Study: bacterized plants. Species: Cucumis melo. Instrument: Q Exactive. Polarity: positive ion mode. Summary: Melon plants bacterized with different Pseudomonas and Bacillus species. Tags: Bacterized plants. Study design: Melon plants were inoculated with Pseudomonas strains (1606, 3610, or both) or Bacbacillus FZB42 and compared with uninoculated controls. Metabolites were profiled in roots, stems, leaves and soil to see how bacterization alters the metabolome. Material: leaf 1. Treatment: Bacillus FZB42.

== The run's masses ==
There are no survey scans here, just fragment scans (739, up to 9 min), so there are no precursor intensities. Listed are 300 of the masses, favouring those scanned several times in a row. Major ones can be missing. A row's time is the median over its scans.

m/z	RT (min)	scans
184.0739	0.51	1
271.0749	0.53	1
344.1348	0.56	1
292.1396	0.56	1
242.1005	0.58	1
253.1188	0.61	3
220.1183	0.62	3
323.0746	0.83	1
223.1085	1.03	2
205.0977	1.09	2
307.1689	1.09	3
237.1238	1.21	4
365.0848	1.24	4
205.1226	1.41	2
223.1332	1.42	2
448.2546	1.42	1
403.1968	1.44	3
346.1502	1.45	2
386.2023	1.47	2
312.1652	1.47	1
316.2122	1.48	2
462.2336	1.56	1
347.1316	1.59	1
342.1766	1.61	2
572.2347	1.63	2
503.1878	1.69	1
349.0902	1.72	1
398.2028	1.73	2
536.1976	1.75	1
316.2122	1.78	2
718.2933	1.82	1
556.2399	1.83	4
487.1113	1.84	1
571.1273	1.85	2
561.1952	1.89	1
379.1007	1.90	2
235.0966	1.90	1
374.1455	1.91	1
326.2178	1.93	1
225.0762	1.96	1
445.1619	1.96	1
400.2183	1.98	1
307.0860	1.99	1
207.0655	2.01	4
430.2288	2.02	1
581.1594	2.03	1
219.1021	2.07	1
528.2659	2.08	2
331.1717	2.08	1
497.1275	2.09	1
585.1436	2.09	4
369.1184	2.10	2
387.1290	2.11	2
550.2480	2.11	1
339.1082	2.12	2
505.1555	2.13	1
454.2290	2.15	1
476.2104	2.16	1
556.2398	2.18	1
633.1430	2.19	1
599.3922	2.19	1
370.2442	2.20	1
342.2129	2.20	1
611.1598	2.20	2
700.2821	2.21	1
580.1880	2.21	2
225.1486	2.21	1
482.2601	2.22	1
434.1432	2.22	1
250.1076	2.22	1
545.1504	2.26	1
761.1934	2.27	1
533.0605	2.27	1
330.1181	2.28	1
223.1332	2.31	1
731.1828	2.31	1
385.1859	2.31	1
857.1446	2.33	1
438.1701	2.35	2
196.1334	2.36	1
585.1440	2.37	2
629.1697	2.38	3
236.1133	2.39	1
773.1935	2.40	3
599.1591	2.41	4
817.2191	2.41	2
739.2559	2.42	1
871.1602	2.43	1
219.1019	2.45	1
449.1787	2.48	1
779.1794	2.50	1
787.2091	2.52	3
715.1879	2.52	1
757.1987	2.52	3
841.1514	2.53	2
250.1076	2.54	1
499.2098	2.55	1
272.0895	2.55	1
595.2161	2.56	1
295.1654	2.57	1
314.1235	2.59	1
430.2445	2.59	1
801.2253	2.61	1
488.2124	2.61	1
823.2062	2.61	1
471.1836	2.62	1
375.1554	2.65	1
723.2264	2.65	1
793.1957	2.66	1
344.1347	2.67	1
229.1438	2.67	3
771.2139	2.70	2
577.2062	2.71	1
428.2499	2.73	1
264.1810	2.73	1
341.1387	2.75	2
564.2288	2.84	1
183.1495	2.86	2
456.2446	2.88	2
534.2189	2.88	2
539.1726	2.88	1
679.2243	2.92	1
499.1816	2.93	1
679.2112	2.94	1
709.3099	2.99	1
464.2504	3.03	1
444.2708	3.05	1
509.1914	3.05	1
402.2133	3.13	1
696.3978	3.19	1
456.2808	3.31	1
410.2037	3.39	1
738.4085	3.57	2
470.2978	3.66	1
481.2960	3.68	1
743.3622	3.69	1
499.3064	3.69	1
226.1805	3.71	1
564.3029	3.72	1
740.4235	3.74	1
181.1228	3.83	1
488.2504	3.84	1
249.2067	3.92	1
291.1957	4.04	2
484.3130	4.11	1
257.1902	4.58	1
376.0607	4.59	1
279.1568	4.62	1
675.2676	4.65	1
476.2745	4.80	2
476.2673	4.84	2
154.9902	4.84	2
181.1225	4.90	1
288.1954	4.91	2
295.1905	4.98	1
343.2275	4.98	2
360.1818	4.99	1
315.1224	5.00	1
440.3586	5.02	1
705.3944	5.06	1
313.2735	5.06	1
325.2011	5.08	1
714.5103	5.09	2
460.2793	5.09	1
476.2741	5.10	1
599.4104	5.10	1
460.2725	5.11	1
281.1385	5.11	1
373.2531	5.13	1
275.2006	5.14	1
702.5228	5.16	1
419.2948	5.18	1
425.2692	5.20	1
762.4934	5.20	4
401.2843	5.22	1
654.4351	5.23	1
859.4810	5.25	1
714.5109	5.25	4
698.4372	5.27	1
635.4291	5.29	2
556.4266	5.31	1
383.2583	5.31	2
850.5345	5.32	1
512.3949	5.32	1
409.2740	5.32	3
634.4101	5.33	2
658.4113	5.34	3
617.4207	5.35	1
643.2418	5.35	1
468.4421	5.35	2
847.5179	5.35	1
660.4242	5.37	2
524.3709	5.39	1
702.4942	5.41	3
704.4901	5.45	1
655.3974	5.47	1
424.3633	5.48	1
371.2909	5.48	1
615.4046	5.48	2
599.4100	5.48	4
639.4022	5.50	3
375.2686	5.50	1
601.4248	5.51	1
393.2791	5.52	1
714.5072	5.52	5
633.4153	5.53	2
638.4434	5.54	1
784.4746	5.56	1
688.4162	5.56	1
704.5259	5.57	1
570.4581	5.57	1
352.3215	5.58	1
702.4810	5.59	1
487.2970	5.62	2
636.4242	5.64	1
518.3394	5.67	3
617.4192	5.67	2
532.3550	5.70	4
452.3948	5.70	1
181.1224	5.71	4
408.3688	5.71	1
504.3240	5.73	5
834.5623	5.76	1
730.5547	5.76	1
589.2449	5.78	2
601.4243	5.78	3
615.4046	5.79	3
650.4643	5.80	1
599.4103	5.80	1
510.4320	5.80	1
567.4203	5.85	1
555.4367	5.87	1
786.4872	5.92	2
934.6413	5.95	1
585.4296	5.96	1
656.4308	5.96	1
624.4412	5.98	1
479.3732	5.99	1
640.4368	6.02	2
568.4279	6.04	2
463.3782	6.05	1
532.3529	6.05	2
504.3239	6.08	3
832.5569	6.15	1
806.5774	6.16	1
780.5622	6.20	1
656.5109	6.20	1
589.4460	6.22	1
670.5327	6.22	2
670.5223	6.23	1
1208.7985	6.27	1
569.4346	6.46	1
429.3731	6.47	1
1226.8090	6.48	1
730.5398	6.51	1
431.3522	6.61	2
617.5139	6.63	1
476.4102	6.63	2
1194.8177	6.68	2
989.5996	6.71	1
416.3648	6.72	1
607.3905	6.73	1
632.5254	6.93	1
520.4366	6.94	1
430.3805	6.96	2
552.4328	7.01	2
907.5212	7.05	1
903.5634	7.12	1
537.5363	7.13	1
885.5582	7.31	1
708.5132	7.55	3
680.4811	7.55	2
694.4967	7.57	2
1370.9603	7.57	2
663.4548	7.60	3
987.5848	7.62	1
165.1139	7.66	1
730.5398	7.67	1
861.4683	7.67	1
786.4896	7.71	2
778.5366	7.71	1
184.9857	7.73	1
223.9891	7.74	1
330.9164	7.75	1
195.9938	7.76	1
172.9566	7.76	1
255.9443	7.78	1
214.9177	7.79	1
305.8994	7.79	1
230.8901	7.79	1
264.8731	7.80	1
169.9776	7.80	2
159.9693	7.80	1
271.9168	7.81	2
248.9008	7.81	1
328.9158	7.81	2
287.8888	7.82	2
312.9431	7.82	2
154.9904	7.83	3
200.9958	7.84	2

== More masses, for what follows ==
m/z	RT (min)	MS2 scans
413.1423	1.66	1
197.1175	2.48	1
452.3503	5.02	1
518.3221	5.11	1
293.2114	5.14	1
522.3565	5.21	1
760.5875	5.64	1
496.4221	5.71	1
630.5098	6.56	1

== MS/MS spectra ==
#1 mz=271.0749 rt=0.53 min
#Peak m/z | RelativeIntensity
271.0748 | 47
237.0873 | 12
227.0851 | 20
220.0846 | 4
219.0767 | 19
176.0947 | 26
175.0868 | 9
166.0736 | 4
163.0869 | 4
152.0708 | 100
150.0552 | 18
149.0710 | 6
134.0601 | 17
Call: Tentatively Cc1ncc(CO)c(C2NC(C(=O)O)CS2)c1O (C11H14N2O4S, [M+H]+). Class: Carboxylic acids and derivatives.
Structure candidates for C11H14N2O4S [M+H]+, most likely first:
- Cc1ncc(CO)c(C2NC(C(=O)O)CS2)c1O (56%)
- Cc1ncc(CO)c(C=NC(CS)C(=O)O)c1O (in silico) (7%)
- other (37%)
Annotated peaks:
- 134.0601 C8H8NO+
- 149.0710 C8H9N2O+
- 150.0552 C8H8NO2+
- 152.0708 C8H10NO2+
- 163.0869 C9H11N2O+
- 175.0868 C10H11N2O+ (CH4O3S lost)
- 176.0947 C10H12N2O+•
- 219.0767 C11H11N2O3+
- 227.0851 C10H15N2O2S+ (CO2 lost)
- 237.0873 C11H13N2O4+ (H2S lost)
- 271.0748 C11H15N2O4S+ precursor

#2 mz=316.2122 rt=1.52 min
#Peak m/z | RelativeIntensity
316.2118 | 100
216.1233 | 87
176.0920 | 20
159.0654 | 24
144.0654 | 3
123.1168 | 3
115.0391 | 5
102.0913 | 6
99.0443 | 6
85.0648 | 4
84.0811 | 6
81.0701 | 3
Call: Tentatively COC(=O)CCC(=O)OCCN1C(C)(C)CC(O)CC1(C)C (C16H29NO5, [M+H]+).
Structure candidates for C16H29NO5 [M+H]+, most likely first:
- COC(=O)CCC(=O)OCCN1C(C)(C)CC(O)CC1(C)C (66%)
- C=C(CC(=O)OC)OOCCN1C(C)(C)CC(O)CC1(C)C (6%)
- COC(=O)CCC(=O)OCCN1C(C)(C)CCC(O)C1(C)C (3%)
- other (25%)
Annotated peaks:
- 84.0811 C5H10N+
- 85.0648 C5H9O+
- 99.0443 C5H7O2+
- 102.0913 C5H12NO+
- 115.0391 C5H7O3+
- 159.0654 C7H11O4+
- 176.0920 C7H14NO4+
- 216.1233 C10H18NO4+
- 316.2118 C16H30NO5+ precursor

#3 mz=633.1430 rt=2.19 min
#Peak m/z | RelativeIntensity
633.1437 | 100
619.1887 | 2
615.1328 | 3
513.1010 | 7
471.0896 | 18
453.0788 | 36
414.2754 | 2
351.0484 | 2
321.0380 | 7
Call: [M+Na]+ of C27H30O16; a weak lead is Lutonarin, O=c1cc(-c2ccc(O)c(O)c2)oc2cc(OC3OC(CO)C(O)C(O)C3O)c(C3OC(CO)C(O)C(O)C3O)c(O)c12 or something close to it. Class: Flavonoids.
Structure candidates for C27H30O16 [M+Na]+, most likely first:
- Lutonarin, O=c1cc(-c2ccc(O)c(O)c2)oc2cc(OC3OC(CO)C(O)C(O)C3O)c(C3OC(CO)C(O)C(O)C3O)c(O)c12 (20%)
- Meloside L, O=c1cc(-c2ccc(O)c(O)c2)oc2cc(O)c(C3OC(CO)C(O)C(O)C3OC3OC(CO)C(O)C(O)C3O)c(O)c12 (6%)
- 2''-O-Galactopyranosylorientin, O=c1cc(-c2ccc(O)c(O)c2)oc2c(C3OC(CO)C(O)C(O)C3OC3OC(CO)C(O)C(O)C3O)c(O)cc(O)c12 (4%)
- other (70%)
Annotated peaks:
- 321.0380 C16H10NaO6+
- 351.0484 C17H12NaO7+
- 453.0788 C21H18NaO10+
- 471.0896 C21H20NaO11+
- 513.1010 C23H22NaO12+
- 615.1328 C27H28NaO15+ (H2O lost)
- 633.1437 C27H30NaO16+ precursor

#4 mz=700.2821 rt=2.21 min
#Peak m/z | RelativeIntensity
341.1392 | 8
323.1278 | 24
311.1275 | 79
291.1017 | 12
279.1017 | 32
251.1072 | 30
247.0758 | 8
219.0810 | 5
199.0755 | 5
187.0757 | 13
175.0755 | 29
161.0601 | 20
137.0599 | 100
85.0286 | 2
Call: [M+NH4]+ of C32H42O16; a weak lead is COc1cc(C2Oc3c(OC)cc(C=CCOC4OC(CO)C(O)C(O)C4O)cc3C2CO)ccc1OC1OC(CO)C(O)C(O)C1O or something close to it. Class: 2-arylbenzofuran flavonoids.
Annotated peaks:
- 137.0599 C8H9O2+
- 161.0601 C10H9O2+
- 175.0755 C11H11O2+
- 187.0757 C12H11O2+
- 199.0755 C13H11O2+
- 219.0810 C16H11O+
- 247.0758 C17H11O2+
- 251.1072 C17H15O2+
- 279.1017 C18H15O3+
- 291.1017 C19H15O3+
- 311.1275 C19H19O4+
- 323.1278 C20H19O4+
- 341.1392 C20H21O5+

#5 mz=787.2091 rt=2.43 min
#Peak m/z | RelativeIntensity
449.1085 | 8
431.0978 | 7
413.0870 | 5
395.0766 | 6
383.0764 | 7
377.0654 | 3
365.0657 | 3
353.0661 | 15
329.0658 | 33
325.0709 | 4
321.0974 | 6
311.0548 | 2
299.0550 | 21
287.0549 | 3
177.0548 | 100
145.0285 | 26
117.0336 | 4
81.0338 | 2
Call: COc1cc(C=CC(=O)OCC2OC(OC3C(c4c(O)cc5oc(-c6ccc(O)c(O)c6)cc(=O)c5c4O)OC(CO)C(O)C3O)C(O)C(O)C2O)ccc1O or a close isomer (C37H38O19, [M+H]+). Class: Flavonoids.
Structure candidates for C37H38O19 [M+H]+, most likely first:
- COc1cc(C=CC(=O)OCC2OC(OC3C(c4c(O)cc5oc(-c6ccc(O)c(O)c6)cc(=O)c5c4O)OC(CO)C(O)C3O)C(O)C(O)C2O)ccc1O (19%)
- 7-O-(6-feruoylglucosyl)isoorientin, COc1cc(C=CC(=O)OCC2OC(Oc3cc4oc(-c5ccc(O)c(O)c5)cc(=O)c4c(O)c3C3OC(CO)C(O)C(O)C3O)C(O)C(O)C2O)ccc1O (8%)
- other (73%)
Annotated peaks:
- 145.0285 C9H5O2+
- 177.0548 C10H9O3+
- 299.0550 C16H11O6+
- 321.0974 C16H17O7+
- 329.0658 C17H13O7+
- 353.0661 C19H13O7+
- 383.0764 C20H15O8+
- 395.0766 C21H15O8+
- 413.0870 C21H17O9+
- 431.0978 C21H19O10+
- 449.1085 C21H21O11+

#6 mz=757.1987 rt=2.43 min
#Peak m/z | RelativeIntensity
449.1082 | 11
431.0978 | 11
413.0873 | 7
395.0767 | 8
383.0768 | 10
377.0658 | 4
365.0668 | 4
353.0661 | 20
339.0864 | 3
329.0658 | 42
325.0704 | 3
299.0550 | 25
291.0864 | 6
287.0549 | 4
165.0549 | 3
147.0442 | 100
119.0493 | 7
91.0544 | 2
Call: Formula C36H36O18, ion [M+H]+. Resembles Isoorientin-2''-O-(6'''-(E)-P-coumaroyl)-glucoside (O=C(C=Cc1ccc(O)cc1)OCC1OC(OC2C(c3c(O)cc4oc(-c5ccc(O)c(O)c5)cc(=O)c4c3O)OC(CO)C(O)C2O)C(O)C(O)C1O) but not peak for peak; possibly an isomer.
Annotated peaks:
- 147.0442 C9H7O2+
- 165.0549 C9H9O3+
- 287.0549 C15H11O6+
- 291.0864 C15H15O6+
- 299.0550 C16H11O6+
- 329.0658 C17H13O7+
- 353.0661 C19H13O7+
- 377.0658 C21H13O7+
- 383.0768 C20H15O8+
- 413.0873 C21H17O9+
- 449.1082 C21H21O11+

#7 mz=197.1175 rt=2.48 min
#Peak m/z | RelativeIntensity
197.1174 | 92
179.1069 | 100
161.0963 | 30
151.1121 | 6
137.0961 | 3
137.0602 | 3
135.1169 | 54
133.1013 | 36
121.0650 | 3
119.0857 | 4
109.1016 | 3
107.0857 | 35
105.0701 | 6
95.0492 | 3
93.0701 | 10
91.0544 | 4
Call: Level 2: Loliolide | C11H16O3 | [M+H]+ | CC1(C)CC(O)CC2(C)OC(=O)C=C12.
Annotated peaks:
- 91.0544 C7H7+
- 93.0701 C7H9+
- 95.0492 C6H7O+
- 105.0701 C8H9+ (C3H8O3 lost)
- 107.0857 C8H11+ (C3H6O3 lost)
- 109.1016 C8H13+ (C3H4O3 lost)
- 119.0857 C9H11+ (C2H6O3 lost)
- 121.0650 C8H9O+ (C3H8O2 lost)
- 133.1013 C10H13+ (CH2O2 + H2O lost)
- 135.1169 C10H15+ (CH2O3 lost)
- 137.0602 C8H9O2+ (C3H8O lost)
- 137.0961 C9H13O+ (C2H4O2 lost)
- 151.1121 C10H15O+ (CH2O2 lost)
- 161.0963 C11H13O+ (2 H2O lost)
- 179.1069 C11H15O2+ (H2O lost)
- 197.1174 C11H17O3+ precursor

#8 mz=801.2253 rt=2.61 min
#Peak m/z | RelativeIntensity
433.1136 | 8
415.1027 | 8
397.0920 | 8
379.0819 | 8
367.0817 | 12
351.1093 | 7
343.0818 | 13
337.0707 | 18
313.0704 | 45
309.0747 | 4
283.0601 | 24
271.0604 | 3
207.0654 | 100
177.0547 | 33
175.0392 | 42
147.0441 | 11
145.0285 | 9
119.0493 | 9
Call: [M+H]+ of C38H40O19; a weak lead is 6'''-O-Sinapoylsaponarin, COc1cc(C=CC(=O)OCC2OC(Oc3cc4oc(-c5ccc(O)cc5)cc(=O)c4c(O)c3C3OC(CO)C(O)C(O)C3O)C(O)C(O)C2O)cc(OC)c1O or something close to it. Class: Flavonoids.
Structure candidates for C38H40O19 [M+H]+, most likely first:
- 6'''-O-Sinapoylsaponarin, COc1cc(C=CC(=O)OCC2OC(Oc3cc4oc(-c5ccc(O)cc5)cc(=O)c4c(O)c3C3OC(CO)C(O)C(O)C3O)C(O)C(O)C2O)cc(OC)c1O (15%)
- 2''-O-(6-sinapoylglucosyl)isovitexin, COc1cc(C=CC(=O)OCC2OC(OC3C(c4c(O)cc5oc(-c6ccc(O)cc6)cc(=O)c5c4O)OC(CO)C(O)C3O)C(O)C(O)C2O)cc(OC)c1O (9%)
- other (76%)
Annotated peaks:
- 119.0493 C8H7O+
- 145.0285 C9H5O2+
- 147.0441 C9H7O2+
- 175.0392 C10H7O3+
- 177.0547 C10H9O3+
- 207.0654 C11H11O4+
- 283.0601 C16H11O5+
- 313.0704 C17H13O6+
- 337.0707 C19H13O6+
- 343.0818 C18H15O7+
- 367.0817 C20H15O7+
- 379.0819 C21H15O7+
- 397.0920 C21H17O8+
- 415.1027 C21H19O9+
- 433.1136 C21H21O10+

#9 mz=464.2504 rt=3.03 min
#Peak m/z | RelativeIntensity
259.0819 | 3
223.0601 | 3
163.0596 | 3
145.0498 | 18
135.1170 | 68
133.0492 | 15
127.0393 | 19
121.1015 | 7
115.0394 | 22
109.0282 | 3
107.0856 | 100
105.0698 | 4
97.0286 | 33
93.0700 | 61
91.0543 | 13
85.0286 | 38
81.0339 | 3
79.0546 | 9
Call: [M+NH4]+ of C21H34O10; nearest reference CC1(C)C2CC=C(COC3OC(COC4OCC(O)(CO)C4O)C(O)C(O)C3O)C1C2, or a close isomer. The spectrum does not separate it from [(1S,5R)-6,6-Dimethylbicyclo[3.1.1]hept-2-en-2-yl]methyl 6-O-alpha-L-arabinopyranosyl-beta-D-glucopyranoside (CC1(C)C2CC=C(COC3OC(COC4OCC(O)C(O)C4O)C(O)C(O)C3O)C1C2).
Annotated peaks:
- 79.0546 C6H7+
- 85.0286 C4H5O2+
- 91.0543 C7H7+
- 93.0700 C7H9+
- 97.0286 C5H5O2+
- 105.0698 C8H9+
- 107.0856 C8H11+
- 109.0282 C6H5O2+
- 115.0394 C5H7O3+
- 127.0393 C6H7O3+
- 133.0492 C5H9O4+
- 135.1170 C10H15+
- 145.0498 C6H9O4+
- 163.0596 C6H11O5+
- 259.0819 C11H15O7+

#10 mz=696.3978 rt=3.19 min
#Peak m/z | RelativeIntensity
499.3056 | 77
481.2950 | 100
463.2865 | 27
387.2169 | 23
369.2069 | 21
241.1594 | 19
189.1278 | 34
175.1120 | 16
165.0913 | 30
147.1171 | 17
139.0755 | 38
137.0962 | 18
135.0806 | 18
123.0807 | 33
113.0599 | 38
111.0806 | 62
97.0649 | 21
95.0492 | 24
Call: Formula C36H54O12, ion [M+NH4]+. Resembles arvenin III (CC(C)(O)C=CC(=O)C(C)(O)C1C(O)CC2(C)C3CC=C4C(CC(OC5OC(CO)C(O)C(O)C5O)C(=O)C4(C)C)C3(C)C(=O)CC12C) but not peak for peak; possibly an isomer.
Annotated peaks:
- 95.0492 C6H7O+
- 97.0649 C6H9O+
- 111.0806 C7H11O+
- 113.0599 C6H9O2+
- 123.0807 C8H11O+
- 135.0806 C9H11O+
- 137.0962 C9H13O+
- 139.0755 C8H11O2+
- 147.1171 C11H15+
- 175.1120 C12H15O+
- 189.1278 C13H17O+
- 241.1594 C17H21O+
- 369.2069 C23H29O4+
- 387.2169 C23H31O5+
- 499.3056 C30H43O6+

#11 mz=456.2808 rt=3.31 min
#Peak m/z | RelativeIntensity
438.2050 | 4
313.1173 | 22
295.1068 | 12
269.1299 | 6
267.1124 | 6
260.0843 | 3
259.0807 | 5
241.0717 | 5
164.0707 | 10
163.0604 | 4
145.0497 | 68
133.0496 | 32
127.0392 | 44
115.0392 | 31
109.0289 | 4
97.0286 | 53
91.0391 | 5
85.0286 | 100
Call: [M+NH4]+ of C20H38O10; a weak lead is CCCCCCCCOC1OC(COC2OC(C)C(O)C(O)C2O)C(O)C(O)C1O or something close to it. Class: Fatty Acyls.
Annotated peaks:
- 85.0286 C4H5O2+
- 91.0391 C3H7O3+
- 97.0286 C5H5O2+
- 115.0392 C5H7O3+
- 127.0392 C6H7O3+
- 133.0496 C5H9O4+
- 145.0497 C6H9O4+
- 163.0604 C6H11O5+
- 164.0707 C9H10NO2+
- 241.0717 C11H13O6+

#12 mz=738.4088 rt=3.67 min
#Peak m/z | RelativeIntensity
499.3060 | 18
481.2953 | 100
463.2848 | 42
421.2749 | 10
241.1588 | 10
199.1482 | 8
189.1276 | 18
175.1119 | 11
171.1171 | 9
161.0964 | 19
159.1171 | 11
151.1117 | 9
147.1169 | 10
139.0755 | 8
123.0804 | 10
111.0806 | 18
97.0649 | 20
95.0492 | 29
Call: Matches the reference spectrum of Cucurbitacin B 2-O-beta-D-glucoside. Formula C38H56O13, ion [M+NH4]+, structure CC(=O)OC(C)(C)C=CC(=O)C(C)(O)C1C(O)CC2(C)C3CC=C4C(CC(OC5OC(CO)C(O)C(O)C5O)C(=O)C4(C)C)C3(C)C(=O)CC12C. Isomers are not excluded.
Annotated peaks:
- 95.0492 C6H7O+
- 97.0649 C6H9O+
- 111.0806 C7H11O+
- 123.0804 C8H11O+
- 139.0755 C8H11O2+
- 147.1169 C11H15+
- 151.1117 C10H15O+
- 159.1171 C12H15+
- 161.0964 C11H13O+
- 171.1171 C13H15+
- 175.1119 C12H15O+
- 189.1276 C13H17O+
- 199.1482 C15H19+
- 241.1588 C17H21O+
- 421.2749 C28H37O3+
- 481.2953 C30H41O5+

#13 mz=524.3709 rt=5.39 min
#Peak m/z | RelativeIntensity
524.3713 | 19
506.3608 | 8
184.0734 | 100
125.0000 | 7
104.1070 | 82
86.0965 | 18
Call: [M+H]+ of LPC 18:0, C26H54NO7P (rule-based lipid annotation).
Annotated peaks:
- 86.0965 C5H12N+
- 104.1070 C5H14NO+
- 125.0000 C2H6O4P+
- 184.0734 C5H15NO4P+
- 506.3608 C26H53NO6P+ (H2O lost)
- 524.3713 C26H55NO7P+ precursor

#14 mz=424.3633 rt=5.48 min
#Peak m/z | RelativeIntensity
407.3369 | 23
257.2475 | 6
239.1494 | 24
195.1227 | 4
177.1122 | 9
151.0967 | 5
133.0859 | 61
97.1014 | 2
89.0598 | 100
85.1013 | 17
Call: Likely Laureth-5, CCCCCCCCCCCCOCCOCCOCCOCCOCCO or a close isomer (C22H46O6, [M+NH4]+). Class: Organooxygen compounds.
Annotated peaks:
- 85.1013 C6H13+
- 151.0967 C6H15O4+
- 239.1494 C10H23O6+
- 407.3369 C22H47O6+ (NH3 lost)

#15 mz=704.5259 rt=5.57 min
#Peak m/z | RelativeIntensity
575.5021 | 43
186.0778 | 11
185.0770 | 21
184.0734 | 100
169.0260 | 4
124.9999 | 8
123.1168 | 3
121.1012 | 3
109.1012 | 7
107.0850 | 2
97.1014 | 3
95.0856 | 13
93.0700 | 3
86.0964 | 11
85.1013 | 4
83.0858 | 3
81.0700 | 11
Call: Lipid: PC 30:1 (C38H74NO8P, [M+H]+). Sum composition; the individual chains are not resolved.
Annotated peaks:
- 81.0700 C6H9+
- 85.1013 C6H13+
- 86.0964 C5H12N+
- 95.0856 C7H11+
- 109.1012 C8H13+
- 124.9999 C2H6O4P+
- 184.0734 C5H15NO4P+
- 575.5021 C37H67O4+

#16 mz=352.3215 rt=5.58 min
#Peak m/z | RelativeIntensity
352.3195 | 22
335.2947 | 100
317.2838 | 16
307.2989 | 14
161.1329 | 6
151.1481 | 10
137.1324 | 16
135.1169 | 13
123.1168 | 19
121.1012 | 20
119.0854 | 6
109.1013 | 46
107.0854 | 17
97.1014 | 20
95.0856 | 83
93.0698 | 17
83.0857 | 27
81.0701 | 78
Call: A weak lead: FA 22:3, C22H38O2, [M+NH4]+.
Annotated peaks:
- 81.0701 C6H9+
- 83.0857 C6H11+
- 93.0698 C7H9+
- 95.0856 C7H11+
- 97.1014 C7H13+
- 107.0854 C8H11+
- 109.1013 C8H13+
- 119.0854 C9H11+
- 121.1012 C9H13+
- 123.1168 C9H15+
- 135.1169 C10H15+
- 137.1324 C10H17+
- 151.1481 C11H19+
- 161.1329 C12H17+
- 307.2989 C21H39O+ (CH3NO lost)
- 317.2838 C22H37O+ (H2O + NH3 lost)
- 335.2947 C22H39O2+ (NH3 lost)
- 352.3195 C22H42NO2+ precursor

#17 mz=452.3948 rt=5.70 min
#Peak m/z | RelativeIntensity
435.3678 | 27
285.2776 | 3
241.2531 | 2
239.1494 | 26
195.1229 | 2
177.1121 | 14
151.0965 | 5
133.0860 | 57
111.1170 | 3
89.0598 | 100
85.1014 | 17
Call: Likely CCCCCCCCCCCCCCOCCOCCOCCOCCOCCO or a close isomer (C24H50O6, [M+NH4]+). Class: Organooxygen compounds.
Annotated peaks:
- 85.1014 C6H13+
- 151.0965 C6H15O4+
- 239.1494 C10H23O6+
- 435.3678 C24H51O6+ (NH3 lost)

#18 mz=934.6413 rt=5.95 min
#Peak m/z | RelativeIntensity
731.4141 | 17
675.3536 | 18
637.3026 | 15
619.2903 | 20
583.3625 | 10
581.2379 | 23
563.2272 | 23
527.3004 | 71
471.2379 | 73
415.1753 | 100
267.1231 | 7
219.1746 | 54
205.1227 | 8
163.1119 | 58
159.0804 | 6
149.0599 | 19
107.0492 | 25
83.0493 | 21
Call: [M+NH4]+ of C56H84O10, probably CC(C)(C)c1cc(CCC(=O)OCC(CO)(COC(=O)CCc2cc(C(C)(C)C)c(O)c(C(C)(C)C)c2)COC(=O)CCc2cc(C(C)(C)C)c(O)c(C(C)(C)C)c2)cc(C(C)(C)C)c1O.
Structure candidates for C56H84O10 [M+NH4]+, most likely first:
- CC(C)(C)c1cc(CCC(=O)OCC(CO)(COC(=O)CCc2cc(C(C)(C)C)c(O)c(C(C)(C)C)c2)COC(=O)CCc2cc(C(C)(C)C)c(O)c(C(C)(C)C)c2)cc(C(C)(C)C)c1O (75%)
- other (25%)
Annotated peaks:
- 83.0493 C5H7O+
- 107.0492 C7H7O+ hydroxybenzyl
- 149.0599 C9H9O2+
- 159.0804 C11H11O+
- 163.1119 C11H15O+
- 205.1227 C13H17O2+
- 219.1746 C15H23O+
- 267.1231 C14H19O5+
- 415.1753 C23H27O7+
- 471.2379 C27H35O7+
- 527.3004 C31H43O7+
- 581.2379 C32H37O10+
- 583.3625 C35H51O7+
- 637.3026 C36H45O10+

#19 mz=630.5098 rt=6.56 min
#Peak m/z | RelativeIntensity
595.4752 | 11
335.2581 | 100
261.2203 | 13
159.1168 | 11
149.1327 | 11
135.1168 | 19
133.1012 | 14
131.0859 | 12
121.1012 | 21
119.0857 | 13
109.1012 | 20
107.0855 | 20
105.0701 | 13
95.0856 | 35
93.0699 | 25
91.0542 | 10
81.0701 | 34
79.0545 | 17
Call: diacylglycerol; DG 18:3_18:3; C39H64O5; [M+NH4]+.
Annotated peaks:
- 79.0545 C6H7+
- 81.0701 C6H9+
- 91.0542 C7H7+
- 93.0699 C7H9+
- 95.0856 C7H11+
- 105.0701 C8H9+
- 107.0855 C8H11+
- 109.1012 C8H13+
- 119.0857 C9H11+
- 121.1012 C9H13+
- 131.0859 C10H11+
- 133.1012 C10H13+
- 135.1168 C10H15+
- 149.1327 C11H17+
- 159.1168 C12H15+
- 335.2581 C21H35O3+

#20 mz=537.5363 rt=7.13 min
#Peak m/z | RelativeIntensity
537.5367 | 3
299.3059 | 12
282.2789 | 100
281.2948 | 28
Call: Likely N-[2-(hexadecanoylamino)ethyl]hexadecanamide, CCCCCCCCCCCCCCCC(=O)NCCNC(=O)CCCCCCCCCCCCCCC or a close isomer (C34H68N2O2, [M+H]+). Class: Fatty Acyls.
Annotated peaks:
- 281.2948 C18H37N2+
- 282.2789 C18H36NO+
- 299.3059 C18H39N2O+
- 537.5367 C34H69N2O2+ precursor

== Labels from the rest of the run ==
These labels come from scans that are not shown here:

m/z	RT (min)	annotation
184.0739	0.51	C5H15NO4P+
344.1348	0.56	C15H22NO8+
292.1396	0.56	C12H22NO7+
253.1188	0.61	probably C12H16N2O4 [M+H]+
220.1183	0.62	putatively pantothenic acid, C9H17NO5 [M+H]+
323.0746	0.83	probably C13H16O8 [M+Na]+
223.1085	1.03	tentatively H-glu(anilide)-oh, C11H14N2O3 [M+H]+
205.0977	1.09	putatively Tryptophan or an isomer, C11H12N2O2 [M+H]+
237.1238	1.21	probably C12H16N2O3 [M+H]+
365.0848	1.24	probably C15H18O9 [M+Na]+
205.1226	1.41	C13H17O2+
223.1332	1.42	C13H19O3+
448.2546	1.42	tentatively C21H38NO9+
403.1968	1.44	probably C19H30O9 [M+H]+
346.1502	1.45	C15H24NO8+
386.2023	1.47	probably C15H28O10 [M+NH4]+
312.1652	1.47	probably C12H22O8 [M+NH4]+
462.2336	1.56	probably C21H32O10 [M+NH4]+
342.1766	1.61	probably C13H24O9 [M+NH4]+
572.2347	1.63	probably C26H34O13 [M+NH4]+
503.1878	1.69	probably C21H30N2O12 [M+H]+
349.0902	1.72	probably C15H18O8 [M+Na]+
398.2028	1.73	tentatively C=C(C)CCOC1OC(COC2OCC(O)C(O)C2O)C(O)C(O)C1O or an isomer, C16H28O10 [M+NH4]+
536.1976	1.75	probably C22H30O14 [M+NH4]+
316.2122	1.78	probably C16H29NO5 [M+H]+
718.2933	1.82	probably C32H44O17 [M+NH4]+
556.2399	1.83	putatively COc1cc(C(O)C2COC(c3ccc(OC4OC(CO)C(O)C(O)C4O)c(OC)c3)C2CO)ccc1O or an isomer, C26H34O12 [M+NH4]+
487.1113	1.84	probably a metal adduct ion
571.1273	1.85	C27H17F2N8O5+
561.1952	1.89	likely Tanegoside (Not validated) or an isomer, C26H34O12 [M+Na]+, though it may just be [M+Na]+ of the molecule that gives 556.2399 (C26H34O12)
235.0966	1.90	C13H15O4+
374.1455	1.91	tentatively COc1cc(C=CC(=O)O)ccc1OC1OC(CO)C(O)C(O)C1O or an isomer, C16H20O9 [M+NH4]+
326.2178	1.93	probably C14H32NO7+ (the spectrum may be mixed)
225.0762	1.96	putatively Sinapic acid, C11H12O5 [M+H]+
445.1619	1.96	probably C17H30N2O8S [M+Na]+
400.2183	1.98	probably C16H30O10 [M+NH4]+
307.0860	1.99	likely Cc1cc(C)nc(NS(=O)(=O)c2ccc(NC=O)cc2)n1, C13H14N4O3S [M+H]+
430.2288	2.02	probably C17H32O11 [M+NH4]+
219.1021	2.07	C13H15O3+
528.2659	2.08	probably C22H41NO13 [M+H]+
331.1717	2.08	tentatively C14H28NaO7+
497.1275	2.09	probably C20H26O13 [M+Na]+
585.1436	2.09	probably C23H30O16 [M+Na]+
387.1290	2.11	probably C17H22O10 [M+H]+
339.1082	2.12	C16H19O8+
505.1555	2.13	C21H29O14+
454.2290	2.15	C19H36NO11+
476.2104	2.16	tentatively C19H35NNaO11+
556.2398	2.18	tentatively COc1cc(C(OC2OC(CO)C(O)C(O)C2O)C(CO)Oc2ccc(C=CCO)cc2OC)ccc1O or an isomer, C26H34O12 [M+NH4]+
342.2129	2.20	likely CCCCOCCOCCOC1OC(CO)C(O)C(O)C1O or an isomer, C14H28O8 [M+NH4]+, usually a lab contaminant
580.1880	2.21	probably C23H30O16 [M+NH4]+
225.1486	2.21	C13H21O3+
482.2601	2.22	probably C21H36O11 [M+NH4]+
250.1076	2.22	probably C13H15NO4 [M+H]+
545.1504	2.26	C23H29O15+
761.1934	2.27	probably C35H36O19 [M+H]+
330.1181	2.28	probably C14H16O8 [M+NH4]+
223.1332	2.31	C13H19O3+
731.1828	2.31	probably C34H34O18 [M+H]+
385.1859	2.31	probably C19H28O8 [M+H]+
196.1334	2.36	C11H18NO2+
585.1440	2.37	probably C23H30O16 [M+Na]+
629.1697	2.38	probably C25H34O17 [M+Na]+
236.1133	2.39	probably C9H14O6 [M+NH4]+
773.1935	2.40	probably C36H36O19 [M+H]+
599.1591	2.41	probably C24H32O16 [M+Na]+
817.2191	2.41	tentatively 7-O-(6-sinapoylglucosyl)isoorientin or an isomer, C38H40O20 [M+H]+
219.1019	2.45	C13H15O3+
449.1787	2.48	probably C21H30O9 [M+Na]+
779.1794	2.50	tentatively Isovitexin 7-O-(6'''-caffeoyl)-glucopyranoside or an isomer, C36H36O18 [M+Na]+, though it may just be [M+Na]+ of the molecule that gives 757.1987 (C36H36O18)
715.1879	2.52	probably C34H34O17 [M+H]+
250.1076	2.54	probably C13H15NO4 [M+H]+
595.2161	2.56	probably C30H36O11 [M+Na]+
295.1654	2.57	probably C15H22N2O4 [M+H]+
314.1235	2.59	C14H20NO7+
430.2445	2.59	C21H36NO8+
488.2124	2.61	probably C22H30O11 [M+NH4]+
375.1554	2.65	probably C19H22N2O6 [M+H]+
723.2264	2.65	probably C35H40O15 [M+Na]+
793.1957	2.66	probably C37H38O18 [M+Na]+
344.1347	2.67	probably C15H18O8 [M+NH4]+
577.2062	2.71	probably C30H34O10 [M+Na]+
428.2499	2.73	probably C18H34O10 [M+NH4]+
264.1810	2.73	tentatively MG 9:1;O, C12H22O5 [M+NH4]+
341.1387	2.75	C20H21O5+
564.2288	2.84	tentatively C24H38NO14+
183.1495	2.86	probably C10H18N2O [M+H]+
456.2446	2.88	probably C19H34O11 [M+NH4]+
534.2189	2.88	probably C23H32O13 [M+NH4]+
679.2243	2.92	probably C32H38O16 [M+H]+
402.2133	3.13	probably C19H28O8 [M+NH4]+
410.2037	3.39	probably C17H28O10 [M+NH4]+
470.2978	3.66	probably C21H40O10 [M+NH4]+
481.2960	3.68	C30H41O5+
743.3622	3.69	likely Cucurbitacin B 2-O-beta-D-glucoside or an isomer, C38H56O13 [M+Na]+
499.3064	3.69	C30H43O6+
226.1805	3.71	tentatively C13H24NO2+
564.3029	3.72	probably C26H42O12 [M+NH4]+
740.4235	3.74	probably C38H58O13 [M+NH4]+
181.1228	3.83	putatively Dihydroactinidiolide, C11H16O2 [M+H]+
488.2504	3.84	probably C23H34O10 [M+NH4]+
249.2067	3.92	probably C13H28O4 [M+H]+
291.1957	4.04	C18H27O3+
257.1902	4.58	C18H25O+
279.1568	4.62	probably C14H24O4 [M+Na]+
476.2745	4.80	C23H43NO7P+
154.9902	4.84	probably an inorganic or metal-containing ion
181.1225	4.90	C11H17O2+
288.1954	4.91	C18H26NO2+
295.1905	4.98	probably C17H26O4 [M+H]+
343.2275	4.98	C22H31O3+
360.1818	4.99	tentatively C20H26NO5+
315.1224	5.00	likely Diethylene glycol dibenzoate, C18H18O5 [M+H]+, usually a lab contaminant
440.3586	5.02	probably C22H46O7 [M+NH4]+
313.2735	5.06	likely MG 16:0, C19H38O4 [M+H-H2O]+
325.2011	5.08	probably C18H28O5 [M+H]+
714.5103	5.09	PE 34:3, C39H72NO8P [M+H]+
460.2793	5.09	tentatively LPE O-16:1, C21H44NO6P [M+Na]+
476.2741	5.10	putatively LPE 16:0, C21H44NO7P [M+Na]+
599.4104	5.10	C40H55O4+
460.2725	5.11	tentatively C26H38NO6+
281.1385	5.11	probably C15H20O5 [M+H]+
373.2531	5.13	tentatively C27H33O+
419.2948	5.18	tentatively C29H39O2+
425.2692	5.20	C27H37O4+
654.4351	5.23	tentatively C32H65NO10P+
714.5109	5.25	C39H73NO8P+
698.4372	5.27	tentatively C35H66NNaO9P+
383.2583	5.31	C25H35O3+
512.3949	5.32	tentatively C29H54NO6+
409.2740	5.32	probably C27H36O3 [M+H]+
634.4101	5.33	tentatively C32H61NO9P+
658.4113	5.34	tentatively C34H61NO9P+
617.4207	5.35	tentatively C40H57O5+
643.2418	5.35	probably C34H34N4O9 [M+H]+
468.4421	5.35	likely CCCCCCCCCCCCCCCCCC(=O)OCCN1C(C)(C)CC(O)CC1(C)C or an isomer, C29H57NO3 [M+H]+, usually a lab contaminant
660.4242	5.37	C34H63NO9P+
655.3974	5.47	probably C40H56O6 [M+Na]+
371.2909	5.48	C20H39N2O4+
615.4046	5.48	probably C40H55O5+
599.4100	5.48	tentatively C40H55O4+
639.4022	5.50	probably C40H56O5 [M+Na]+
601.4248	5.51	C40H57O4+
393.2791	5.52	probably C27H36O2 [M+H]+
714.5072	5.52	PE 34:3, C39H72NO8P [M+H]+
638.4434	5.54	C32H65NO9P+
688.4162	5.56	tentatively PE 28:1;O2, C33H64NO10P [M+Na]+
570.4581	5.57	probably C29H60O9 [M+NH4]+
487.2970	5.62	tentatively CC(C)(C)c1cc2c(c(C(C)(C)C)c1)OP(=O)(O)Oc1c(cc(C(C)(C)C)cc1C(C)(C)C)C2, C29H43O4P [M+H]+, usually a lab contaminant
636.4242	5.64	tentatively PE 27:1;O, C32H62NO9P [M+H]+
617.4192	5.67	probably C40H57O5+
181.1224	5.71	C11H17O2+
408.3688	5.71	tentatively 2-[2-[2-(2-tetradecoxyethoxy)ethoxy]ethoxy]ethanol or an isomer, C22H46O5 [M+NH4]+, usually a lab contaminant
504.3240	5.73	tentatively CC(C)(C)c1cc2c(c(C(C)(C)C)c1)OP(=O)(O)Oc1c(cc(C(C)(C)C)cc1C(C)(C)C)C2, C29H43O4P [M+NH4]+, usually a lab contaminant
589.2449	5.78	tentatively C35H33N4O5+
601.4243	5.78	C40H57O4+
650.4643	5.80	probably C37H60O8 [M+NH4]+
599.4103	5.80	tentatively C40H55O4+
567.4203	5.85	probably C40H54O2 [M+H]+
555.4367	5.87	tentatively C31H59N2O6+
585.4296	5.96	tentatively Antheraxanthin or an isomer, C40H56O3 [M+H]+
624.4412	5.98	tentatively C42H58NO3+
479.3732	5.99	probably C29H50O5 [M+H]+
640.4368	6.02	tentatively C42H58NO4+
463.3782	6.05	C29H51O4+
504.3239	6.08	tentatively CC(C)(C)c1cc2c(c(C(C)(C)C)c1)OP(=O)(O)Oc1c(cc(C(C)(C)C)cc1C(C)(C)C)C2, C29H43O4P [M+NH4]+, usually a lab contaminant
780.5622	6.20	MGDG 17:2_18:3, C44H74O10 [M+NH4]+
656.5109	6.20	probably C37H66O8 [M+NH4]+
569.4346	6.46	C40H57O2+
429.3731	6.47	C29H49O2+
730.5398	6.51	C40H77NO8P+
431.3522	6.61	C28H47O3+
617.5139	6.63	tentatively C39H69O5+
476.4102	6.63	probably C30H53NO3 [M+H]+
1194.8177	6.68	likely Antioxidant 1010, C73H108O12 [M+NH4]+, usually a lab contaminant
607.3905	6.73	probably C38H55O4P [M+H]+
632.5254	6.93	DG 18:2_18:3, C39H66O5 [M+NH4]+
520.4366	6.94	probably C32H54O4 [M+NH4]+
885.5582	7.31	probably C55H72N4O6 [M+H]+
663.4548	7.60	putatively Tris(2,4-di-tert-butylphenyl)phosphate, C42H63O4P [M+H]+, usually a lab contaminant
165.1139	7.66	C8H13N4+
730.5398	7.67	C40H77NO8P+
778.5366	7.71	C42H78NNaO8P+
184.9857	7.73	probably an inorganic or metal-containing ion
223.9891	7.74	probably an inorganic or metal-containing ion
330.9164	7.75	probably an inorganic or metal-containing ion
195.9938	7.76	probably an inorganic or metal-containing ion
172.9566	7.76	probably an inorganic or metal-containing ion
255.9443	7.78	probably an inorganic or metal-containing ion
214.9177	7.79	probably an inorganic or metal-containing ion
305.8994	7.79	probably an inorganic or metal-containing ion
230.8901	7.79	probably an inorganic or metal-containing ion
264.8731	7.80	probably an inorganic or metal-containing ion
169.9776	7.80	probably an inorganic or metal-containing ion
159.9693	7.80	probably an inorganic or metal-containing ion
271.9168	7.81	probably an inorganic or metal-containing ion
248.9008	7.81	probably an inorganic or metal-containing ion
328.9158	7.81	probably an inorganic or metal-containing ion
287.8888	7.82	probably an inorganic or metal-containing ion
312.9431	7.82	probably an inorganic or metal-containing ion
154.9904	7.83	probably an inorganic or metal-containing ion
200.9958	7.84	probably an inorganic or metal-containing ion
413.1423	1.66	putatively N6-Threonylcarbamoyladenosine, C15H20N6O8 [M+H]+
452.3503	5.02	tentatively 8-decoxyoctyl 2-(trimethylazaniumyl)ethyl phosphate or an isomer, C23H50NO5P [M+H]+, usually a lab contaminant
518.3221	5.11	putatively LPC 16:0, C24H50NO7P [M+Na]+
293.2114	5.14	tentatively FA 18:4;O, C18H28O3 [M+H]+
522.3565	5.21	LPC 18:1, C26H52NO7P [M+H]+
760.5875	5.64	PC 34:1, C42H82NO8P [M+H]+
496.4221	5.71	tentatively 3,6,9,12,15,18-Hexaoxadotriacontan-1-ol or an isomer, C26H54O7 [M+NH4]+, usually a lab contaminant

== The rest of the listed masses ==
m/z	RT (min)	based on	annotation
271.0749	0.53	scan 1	tentatively Cc1ncc(CO)c(C2NC(C(=O)O)CS2)c1O, C11H14N2O4S [M+H]+
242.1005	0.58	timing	probably [M+Na]+ of the molecule that gives 220.1183 (putatively pantothenic acid)
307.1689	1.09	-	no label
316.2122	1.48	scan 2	tentatively COC(=O)CCC(=O)OCCN1C(C)(C)CC(O)CC1(C)C, C16H29NO5 [M+H]+, usually a lab contaminant
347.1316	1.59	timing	probably [M+Na]+ of the molecule that gives 342.1766 (C13H24O9)
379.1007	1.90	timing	probably [M+Na]+ of the molecule that gives 374.1455 (tentatively COc1cc(C=CC(=O)O)ccc1OC1OC(CO)C(O)C(O)C1O or an isomer)
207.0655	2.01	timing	probably [M+H-H2O]+ of the molecule that gives 225.0762 (putatively Sinapic acid)
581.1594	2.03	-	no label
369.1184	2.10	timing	probably [M+H-H2O]+ of the molecule that gives 387.1290 (C17H22O10)
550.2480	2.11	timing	probably [M+Na]+ of the molecule that gives 528.2659 (C22H41NO13)
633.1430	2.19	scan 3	tentatively Lutonarin or an isomer, C27H30O16 [M+Na]+
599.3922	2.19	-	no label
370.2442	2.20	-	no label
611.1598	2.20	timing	probably [M+H]+ of the molecule that gives 633.1430 (tentatively Lutonarin or an isomer)
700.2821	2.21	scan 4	tentatively COc1cc(C2Oc3c(OC)cc(C=CCOC4OC(CO)C(O)C(O)C4O)cc3C2CO)ccc1OC1OC(CO)C(O)C(O)C1O or an isomer, C32H42O16 [M+NH4]+
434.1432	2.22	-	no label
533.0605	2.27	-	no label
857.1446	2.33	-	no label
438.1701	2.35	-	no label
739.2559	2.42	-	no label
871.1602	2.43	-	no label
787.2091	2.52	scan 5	COc1cc(C=CC(=O)OCC2OC(OC3C(c4c(O)cc5oc(-c6ccc(O)c(O)c6)cc(=O)c5c4O)OC(CO)C(O)C3O)C(O)C(O)C2O)ccc1O or an isomer, C37H38O19 [M+H]+
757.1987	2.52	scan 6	tentatively Isoorientin-2''-O-(6'''-(E)-P-coumaroyl)-glucoside or an isomer, C36H36O18 [M+H]+
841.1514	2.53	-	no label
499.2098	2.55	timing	probably [2M+H]+ of the molecule that gives 250.1076 (C13H15NO4)
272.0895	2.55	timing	probably [M+Na]+ of the molecule that gives 250.1076 (C13H15NO4)
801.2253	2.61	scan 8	tentatively 6'''-O-Sinapoylsaponarin or an isomer, C38H40O19 [M+H]+
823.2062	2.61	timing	probably [M+Na]+ of the molecule that gives 801.2253 (tentatively 6'''-O-Sinapoylsaponarin or an isomer)
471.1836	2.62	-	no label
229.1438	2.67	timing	probably [M+H-H2O]+ of the molecule that gives 264.1810 (tentatively MG 9:1;O)
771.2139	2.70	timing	probably [M+H]+ of the molecule that gives 793.1957 (C37H38O18)
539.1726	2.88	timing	probably [M+Na]+ of the molecule that gives 534.2189 (C23H32O13)
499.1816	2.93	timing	probably [M+H-H2O]+ of the molecule that gives 534.2189 (C23H32O13)
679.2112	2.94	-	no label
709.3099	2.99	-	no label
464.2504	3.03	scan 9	tentatively CC1(C)C2CC=C(COC3OC(COC4OCC(O)(CO)C4O)C(O)C(O)C3O)C1C2 or an isomer, C21H34O10 [M+NH4]+
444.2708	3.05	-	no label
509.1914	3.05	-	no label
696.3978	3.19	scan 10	tentatively arvenin III or an isomer, C36H54O12 [M+NH4]+
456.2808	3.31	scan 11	tentatively CCCCCCCCOC1OC(COC2OC(C)C(O)C(O)C2O)C(O)C(O)C1O or an isomer, C20H38O10 [M+NH4]+
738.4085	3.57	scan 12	putatively Cucurbitacin B 2-O-beta-D-glucoside or an isomer, C38H56O13 [M+NH4]+
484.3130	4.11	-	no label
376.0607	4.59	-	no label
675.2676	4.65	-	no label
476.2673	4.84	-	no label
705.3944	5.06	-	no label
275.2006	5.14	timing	probably [M+H-H2O]+ of the molecule that gives 293.2114 (tentatively FA 18:4;O)
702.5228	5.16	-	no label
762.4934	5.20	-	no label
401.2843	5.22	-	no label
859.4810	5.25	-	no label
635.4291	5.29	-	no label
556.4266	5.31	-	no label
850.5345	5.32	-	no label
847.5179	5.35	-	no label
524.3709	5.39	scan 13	LPC 18:0, C26H54NO7P [M+H]+
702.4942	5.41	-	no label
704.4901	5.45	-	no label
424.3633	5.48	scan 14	likely Laureth-5 or an isomer, C22H46O6 [M+NH4]+, usually a lab contaminant
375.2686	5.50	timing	probably [M+H-H2O]+ of the molecule that gives 393.2791 (C27H36O2)
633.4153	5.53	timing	probably [M+H]+ of the molecule that gives 655.3974 (C40H56O6)
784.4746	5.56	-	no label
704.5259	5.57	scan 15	PC 30:1, C38H74NO8P [M+H]+
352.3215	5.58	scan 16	tentatively FA 22:3, C22H38O2 [M+NH4]+
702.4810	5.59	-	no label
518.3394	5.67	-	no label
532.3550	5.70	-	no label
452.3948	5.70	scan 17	likely CCCCCCCCCCCCCCOCCOCCOCCOCCOCCO or an isomer, C24H50O6 [M+NH4]+, usually a lab contaminant
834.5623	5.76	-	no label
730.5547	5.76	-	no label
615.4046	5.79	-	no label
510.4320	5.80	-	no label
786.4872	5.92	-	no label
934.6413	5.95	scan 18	likely CC(C)(C)c1cc(CCC(=O)OCC(CO)(COC(=O)CCc2cc(C(C)(C)C)c(O)c(C(C)(C)C)c2)COC(=O)CCc2cc(C(C)(C)C)c(O)c(C(C)(C)C)c2)cc(C(C)(C)C)c1O, C56H84O10 [M+NH4]+, usually a lab contaminant
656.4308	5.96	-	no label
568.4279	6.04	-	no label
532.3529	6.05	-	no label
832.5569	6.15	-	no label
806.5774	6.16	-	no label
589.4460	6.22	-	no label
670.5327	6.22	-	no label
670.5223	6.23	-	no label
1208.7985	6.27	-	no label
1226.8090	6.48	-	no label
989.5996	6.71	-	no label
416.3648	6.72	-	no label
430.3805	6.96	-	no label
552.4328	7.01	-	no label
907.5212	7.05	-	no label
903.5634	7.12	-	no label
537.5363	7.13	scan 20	likely N-[2-(hexadecanoylamino)ethyl]hexadecanamide or an isomer, C34H68N2O2 [M+H]+, usually a lab contaminant
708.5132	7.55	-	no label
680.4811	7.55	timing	probably [M+NH4]+ of the molecule that gives 663.4548 (putatively Tris(2,4-di-tert-butylphenyl)phosphate), usually a lab contaminant
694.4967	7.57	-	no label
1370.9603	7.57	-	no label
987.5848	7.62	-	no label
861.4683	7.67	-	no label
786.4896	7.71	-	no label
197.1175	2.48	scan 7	putatively Loliolide, C11H16O3 [M+H]+
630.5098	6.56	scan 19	DG 18:3_18:3, C39H64O5 [M+NH4]+

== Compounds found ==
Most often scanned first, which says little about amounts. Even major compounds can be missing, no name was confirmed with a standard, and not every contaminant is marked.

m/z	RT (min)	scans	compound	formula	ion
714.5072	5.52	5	PE 34:3	C39H72NO8P	[M+H]+
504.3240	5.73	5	tentatively CC(C)(C)c1cc2c(c(C(C)(C)C)c1)OP(=O)(O)Oc1c(cc(C(C)(C)C)cc1C(C)(C)C)C2, usually a lab contaminant	C29H43O4P	[M+NH4]+
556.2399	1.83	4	putatively COc1cc(C(O)C2COC(c3ccc(OC4OC(CO)C(O)C(O)C4O)c(OC)c3)C2CO)ccc1O or an isomer	C26H34O12	[M+NH4]+
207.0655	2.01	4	putatively Sinapic acid	C11H12O5	probably [M+H-H2O]+
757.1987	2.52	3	tentatively Isoorientin-2''-O-(6'''-(E)-P-coumaroyl)-glucoside or an isomer	C36H36O18	[M+H]+
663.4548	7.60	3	putatively Tris(2,4-di-tert-butylphenyl)phosphate, usually a lab contaminant	C42H63O4P	[M+H]+
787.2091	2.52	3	COc1cc(C=CC(=O)OCC2OC(OC3C(c4c(O)cc5oc(-c6ccc(O)c(O)c6)cc(=O)c5c4O)OC(CO)C(O)C3O)C(O)C(O)C2O)ccc1O or an isomer	C37H38O19	[M+H]+
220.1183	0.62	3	putatively pantothenic acid	C9H17NO5	[M+H]+
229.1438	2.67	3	tentatively MG 9:1;O	C12H22O5	probably [M+H-H2O]+
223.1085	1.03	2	tentatively H-glu(anilide)-oh	C11H14N2O3	[M+H]+
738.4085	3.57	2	putatively Cucurbitacin B 2-O-beta-D-glucoside or an isomer	C38H56O13	[M+NH4]+
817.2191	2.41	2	tentatively 7-O-(6-sinapoylglucosyl)isoorientin or an isomer	C38H40O20	[M+H]+
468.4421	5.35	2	likely CCCCCCCCCCCCCCCCCC(=O)OCCN1C(C)(C)CC(O)CC1(C)C or an isomer, usually a lab contaminant	C29H57NO3	[M+H]+
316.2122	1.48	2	tentatively COC(=O)CCC(=O)OCCN1C(C)(C)CC(O)CC1(C)C, usually a lab contaminant	C16H29NO5	[M+H]+
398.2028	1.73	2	tentatively C=C(C)CCOC1OC(COC2OCC(O)C(O)C2O)C(O)C(O)C1O or an isomer	C16H28O10	[M+NH4]+
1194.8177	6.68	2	likely Antioxidant 1010, usually a lab contaminant	C73H108O12	[M+NH4]+
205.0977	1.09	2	putatively Tryptophan or an isomer	C11H12N2O2	[M+H]+
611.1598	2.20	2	tentatively Lutonarin or an isomer	C27H30O16	probably [M+H]+
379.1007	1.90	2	tentatively COc1cc(C=CC(=O)O)ccc1OC1OC(CO)C(O)C(O)C1O or an isomer	C16H20O9	probably [M+Na]+
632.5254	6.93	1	DG 18:2_18:3	C39H66O5	[M+NH4]+
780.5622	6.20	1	MGDG 17:2_18:3	C44H74O10	[M+NH4]+
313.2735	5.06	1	likely MG 16:0	C19H38O4	[M+H-H2O]+
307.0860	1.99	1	likely Cc1cc(C)nc(NS(=O)(=O)c2ccc(NC=O)cc2)n1	C13H14N4O3S	[M+H]+
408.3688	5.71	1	tentatively 2-[2-[2-(2-tetradecoxyethoxy)ethoxy]ethoxy]ethanol or an isomer, usually a lab contaminant	C22H46O5	[M+NH4]+
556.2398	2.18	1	tentatively COc1cc(C(OC2OC(CO)C(O)C(O)C2O)C(CO)Oc2ccc(C=CCO)cc2OC)ccc1O or an isomer	C26H34O12	[M+NH4]+
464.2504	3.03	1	tentatively CC1(C)C2CC=C(COC3OC(COC4OCC(O)(CO)C4O)C(O)C(O)C3O)C1C2 or an isomer	C21H34O10	[M+NH4]+
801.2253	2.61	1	tentatively 6'''-O-Sinapoylsaponarin or an isomer	C38H40O19	[M+H]+
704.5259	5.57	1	PC 30:1	C38H74NO8P	[M+H]+
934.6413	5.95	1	likely CC(C)(C)c1cc(CCC(=O)OCC(CO)(COC(=O)CCc2cc(C(C)(C)C)c(O)c(C(C)(C)C)c2)COC(=O)CCc2cc(C(C)(C)C)c(O)c(C(C)(C)C)c2)cc(C(C)(C)C)c1O, usually a lab contaminant	C56H84O10	[M+NH4]+
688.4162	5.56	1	tentatively PE 28:1;O2	C33H64NO10P	[M+Na]+
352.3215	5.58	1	tentatively FA 22:3	C22H38O2	[M+NH4]+
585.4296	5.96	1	tentatively Antheraxanthin or an isomer	C40H56O3	[M+H]+
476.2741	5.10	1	putatively LPE 16:0	C21H44NO7P	[M+Na]+
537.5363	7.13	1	likely N-[2-(hexadecanoylamino)ethyl]hexadecanamide or an isomer, usually a lab contaminant	C34H68N2O2	[M+H]+
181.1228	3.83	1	putatively Dihydroactinidiolide	C11H16O2	[M+H]+
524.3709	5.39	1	LPC 18:0	C26H54NO7P	[M+H]+
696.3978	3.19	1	tentatively arvenin III or an isomer	C36H54O12	[M+NH4]+
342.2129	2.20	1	likely CCCCOCCOCCOC1OC(CO)C(O)C(O)C1O or an isomer, usually a lab contaminant	C14H28O8	[M+NH4]+
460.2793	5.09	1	tentatively LPE O-16:1	C21H44NO6P	[M+Na]+
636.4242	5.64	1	tentatively PE 27:1;O	C32H62NO9P	[M+H]+
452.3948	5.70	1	likely CCCCCCCCCCCCCCOCCOCCOCCOCCOCCO or an isomer, usually a lab contaminant	C24H50O6	[M+NH4]+
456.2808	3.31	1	tentatively CCCCCCCCOC1OC(COC2OC(C)C(O)C(O)C2O)C(O)C(O)C1O or an isomer	C20H38O10	[M+NH4]+
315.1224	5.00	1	likely Diethylene glycol dibenzoate, usually a lab contaminant	C18H18O5	[M+H]+
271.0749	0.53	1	tentatively Cc1ncc(CO)c(C2NC(C(=O)O)CS2)c1O	C11H14N2O4S	[M+H]+
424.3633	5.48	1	likely Laureth-5 or an isomer, usually a lab contaminant	C22H46O6	[M+NH4]+
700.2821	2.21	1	tentatively COc1cc(C2Oc3c(OC)cc(C=CCOC4OC(CO)C(O)C(O)C4O)cc3C2CO)ccc1OC1OC(CO)C(O)C(O)C1O or an isomer	C32H42O16	[M+NH4]+
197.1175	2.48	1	putatively Loliolide	C11H16O3	[M+H]+
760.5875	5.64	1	PC 34:1	C42H82NO8P	[M+H]+
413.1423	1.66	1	putatively N6-Threonylcarbamoyladenosine	C15H20N6O8	[M+H]+
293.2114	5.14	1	tentatively FA 18:4;O	C18H28O3	[M+H]+
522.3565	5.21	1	LPC 18:1	C26H52NO7P	[M+H]+
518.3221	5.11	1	putatively LPC 16:0	C24H50NO7P	[M+Na]+
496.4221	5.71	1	tentatively 3,6,9,12,15,18-Hexaoxadotriacontan-1-ol or an isomer, usually a lab contaminant	C26H54O7	[M+NH4]+
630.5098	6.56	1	DG 18:3_18:3	C39H64O5	[M+NH4]+
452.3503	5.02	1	tentatively 8-decoxyoctyl 2-(trimethylazaniumyl)ethyl phosphate or an isomer, usually a lab contaminant	C23H50NO5P	[M+H]+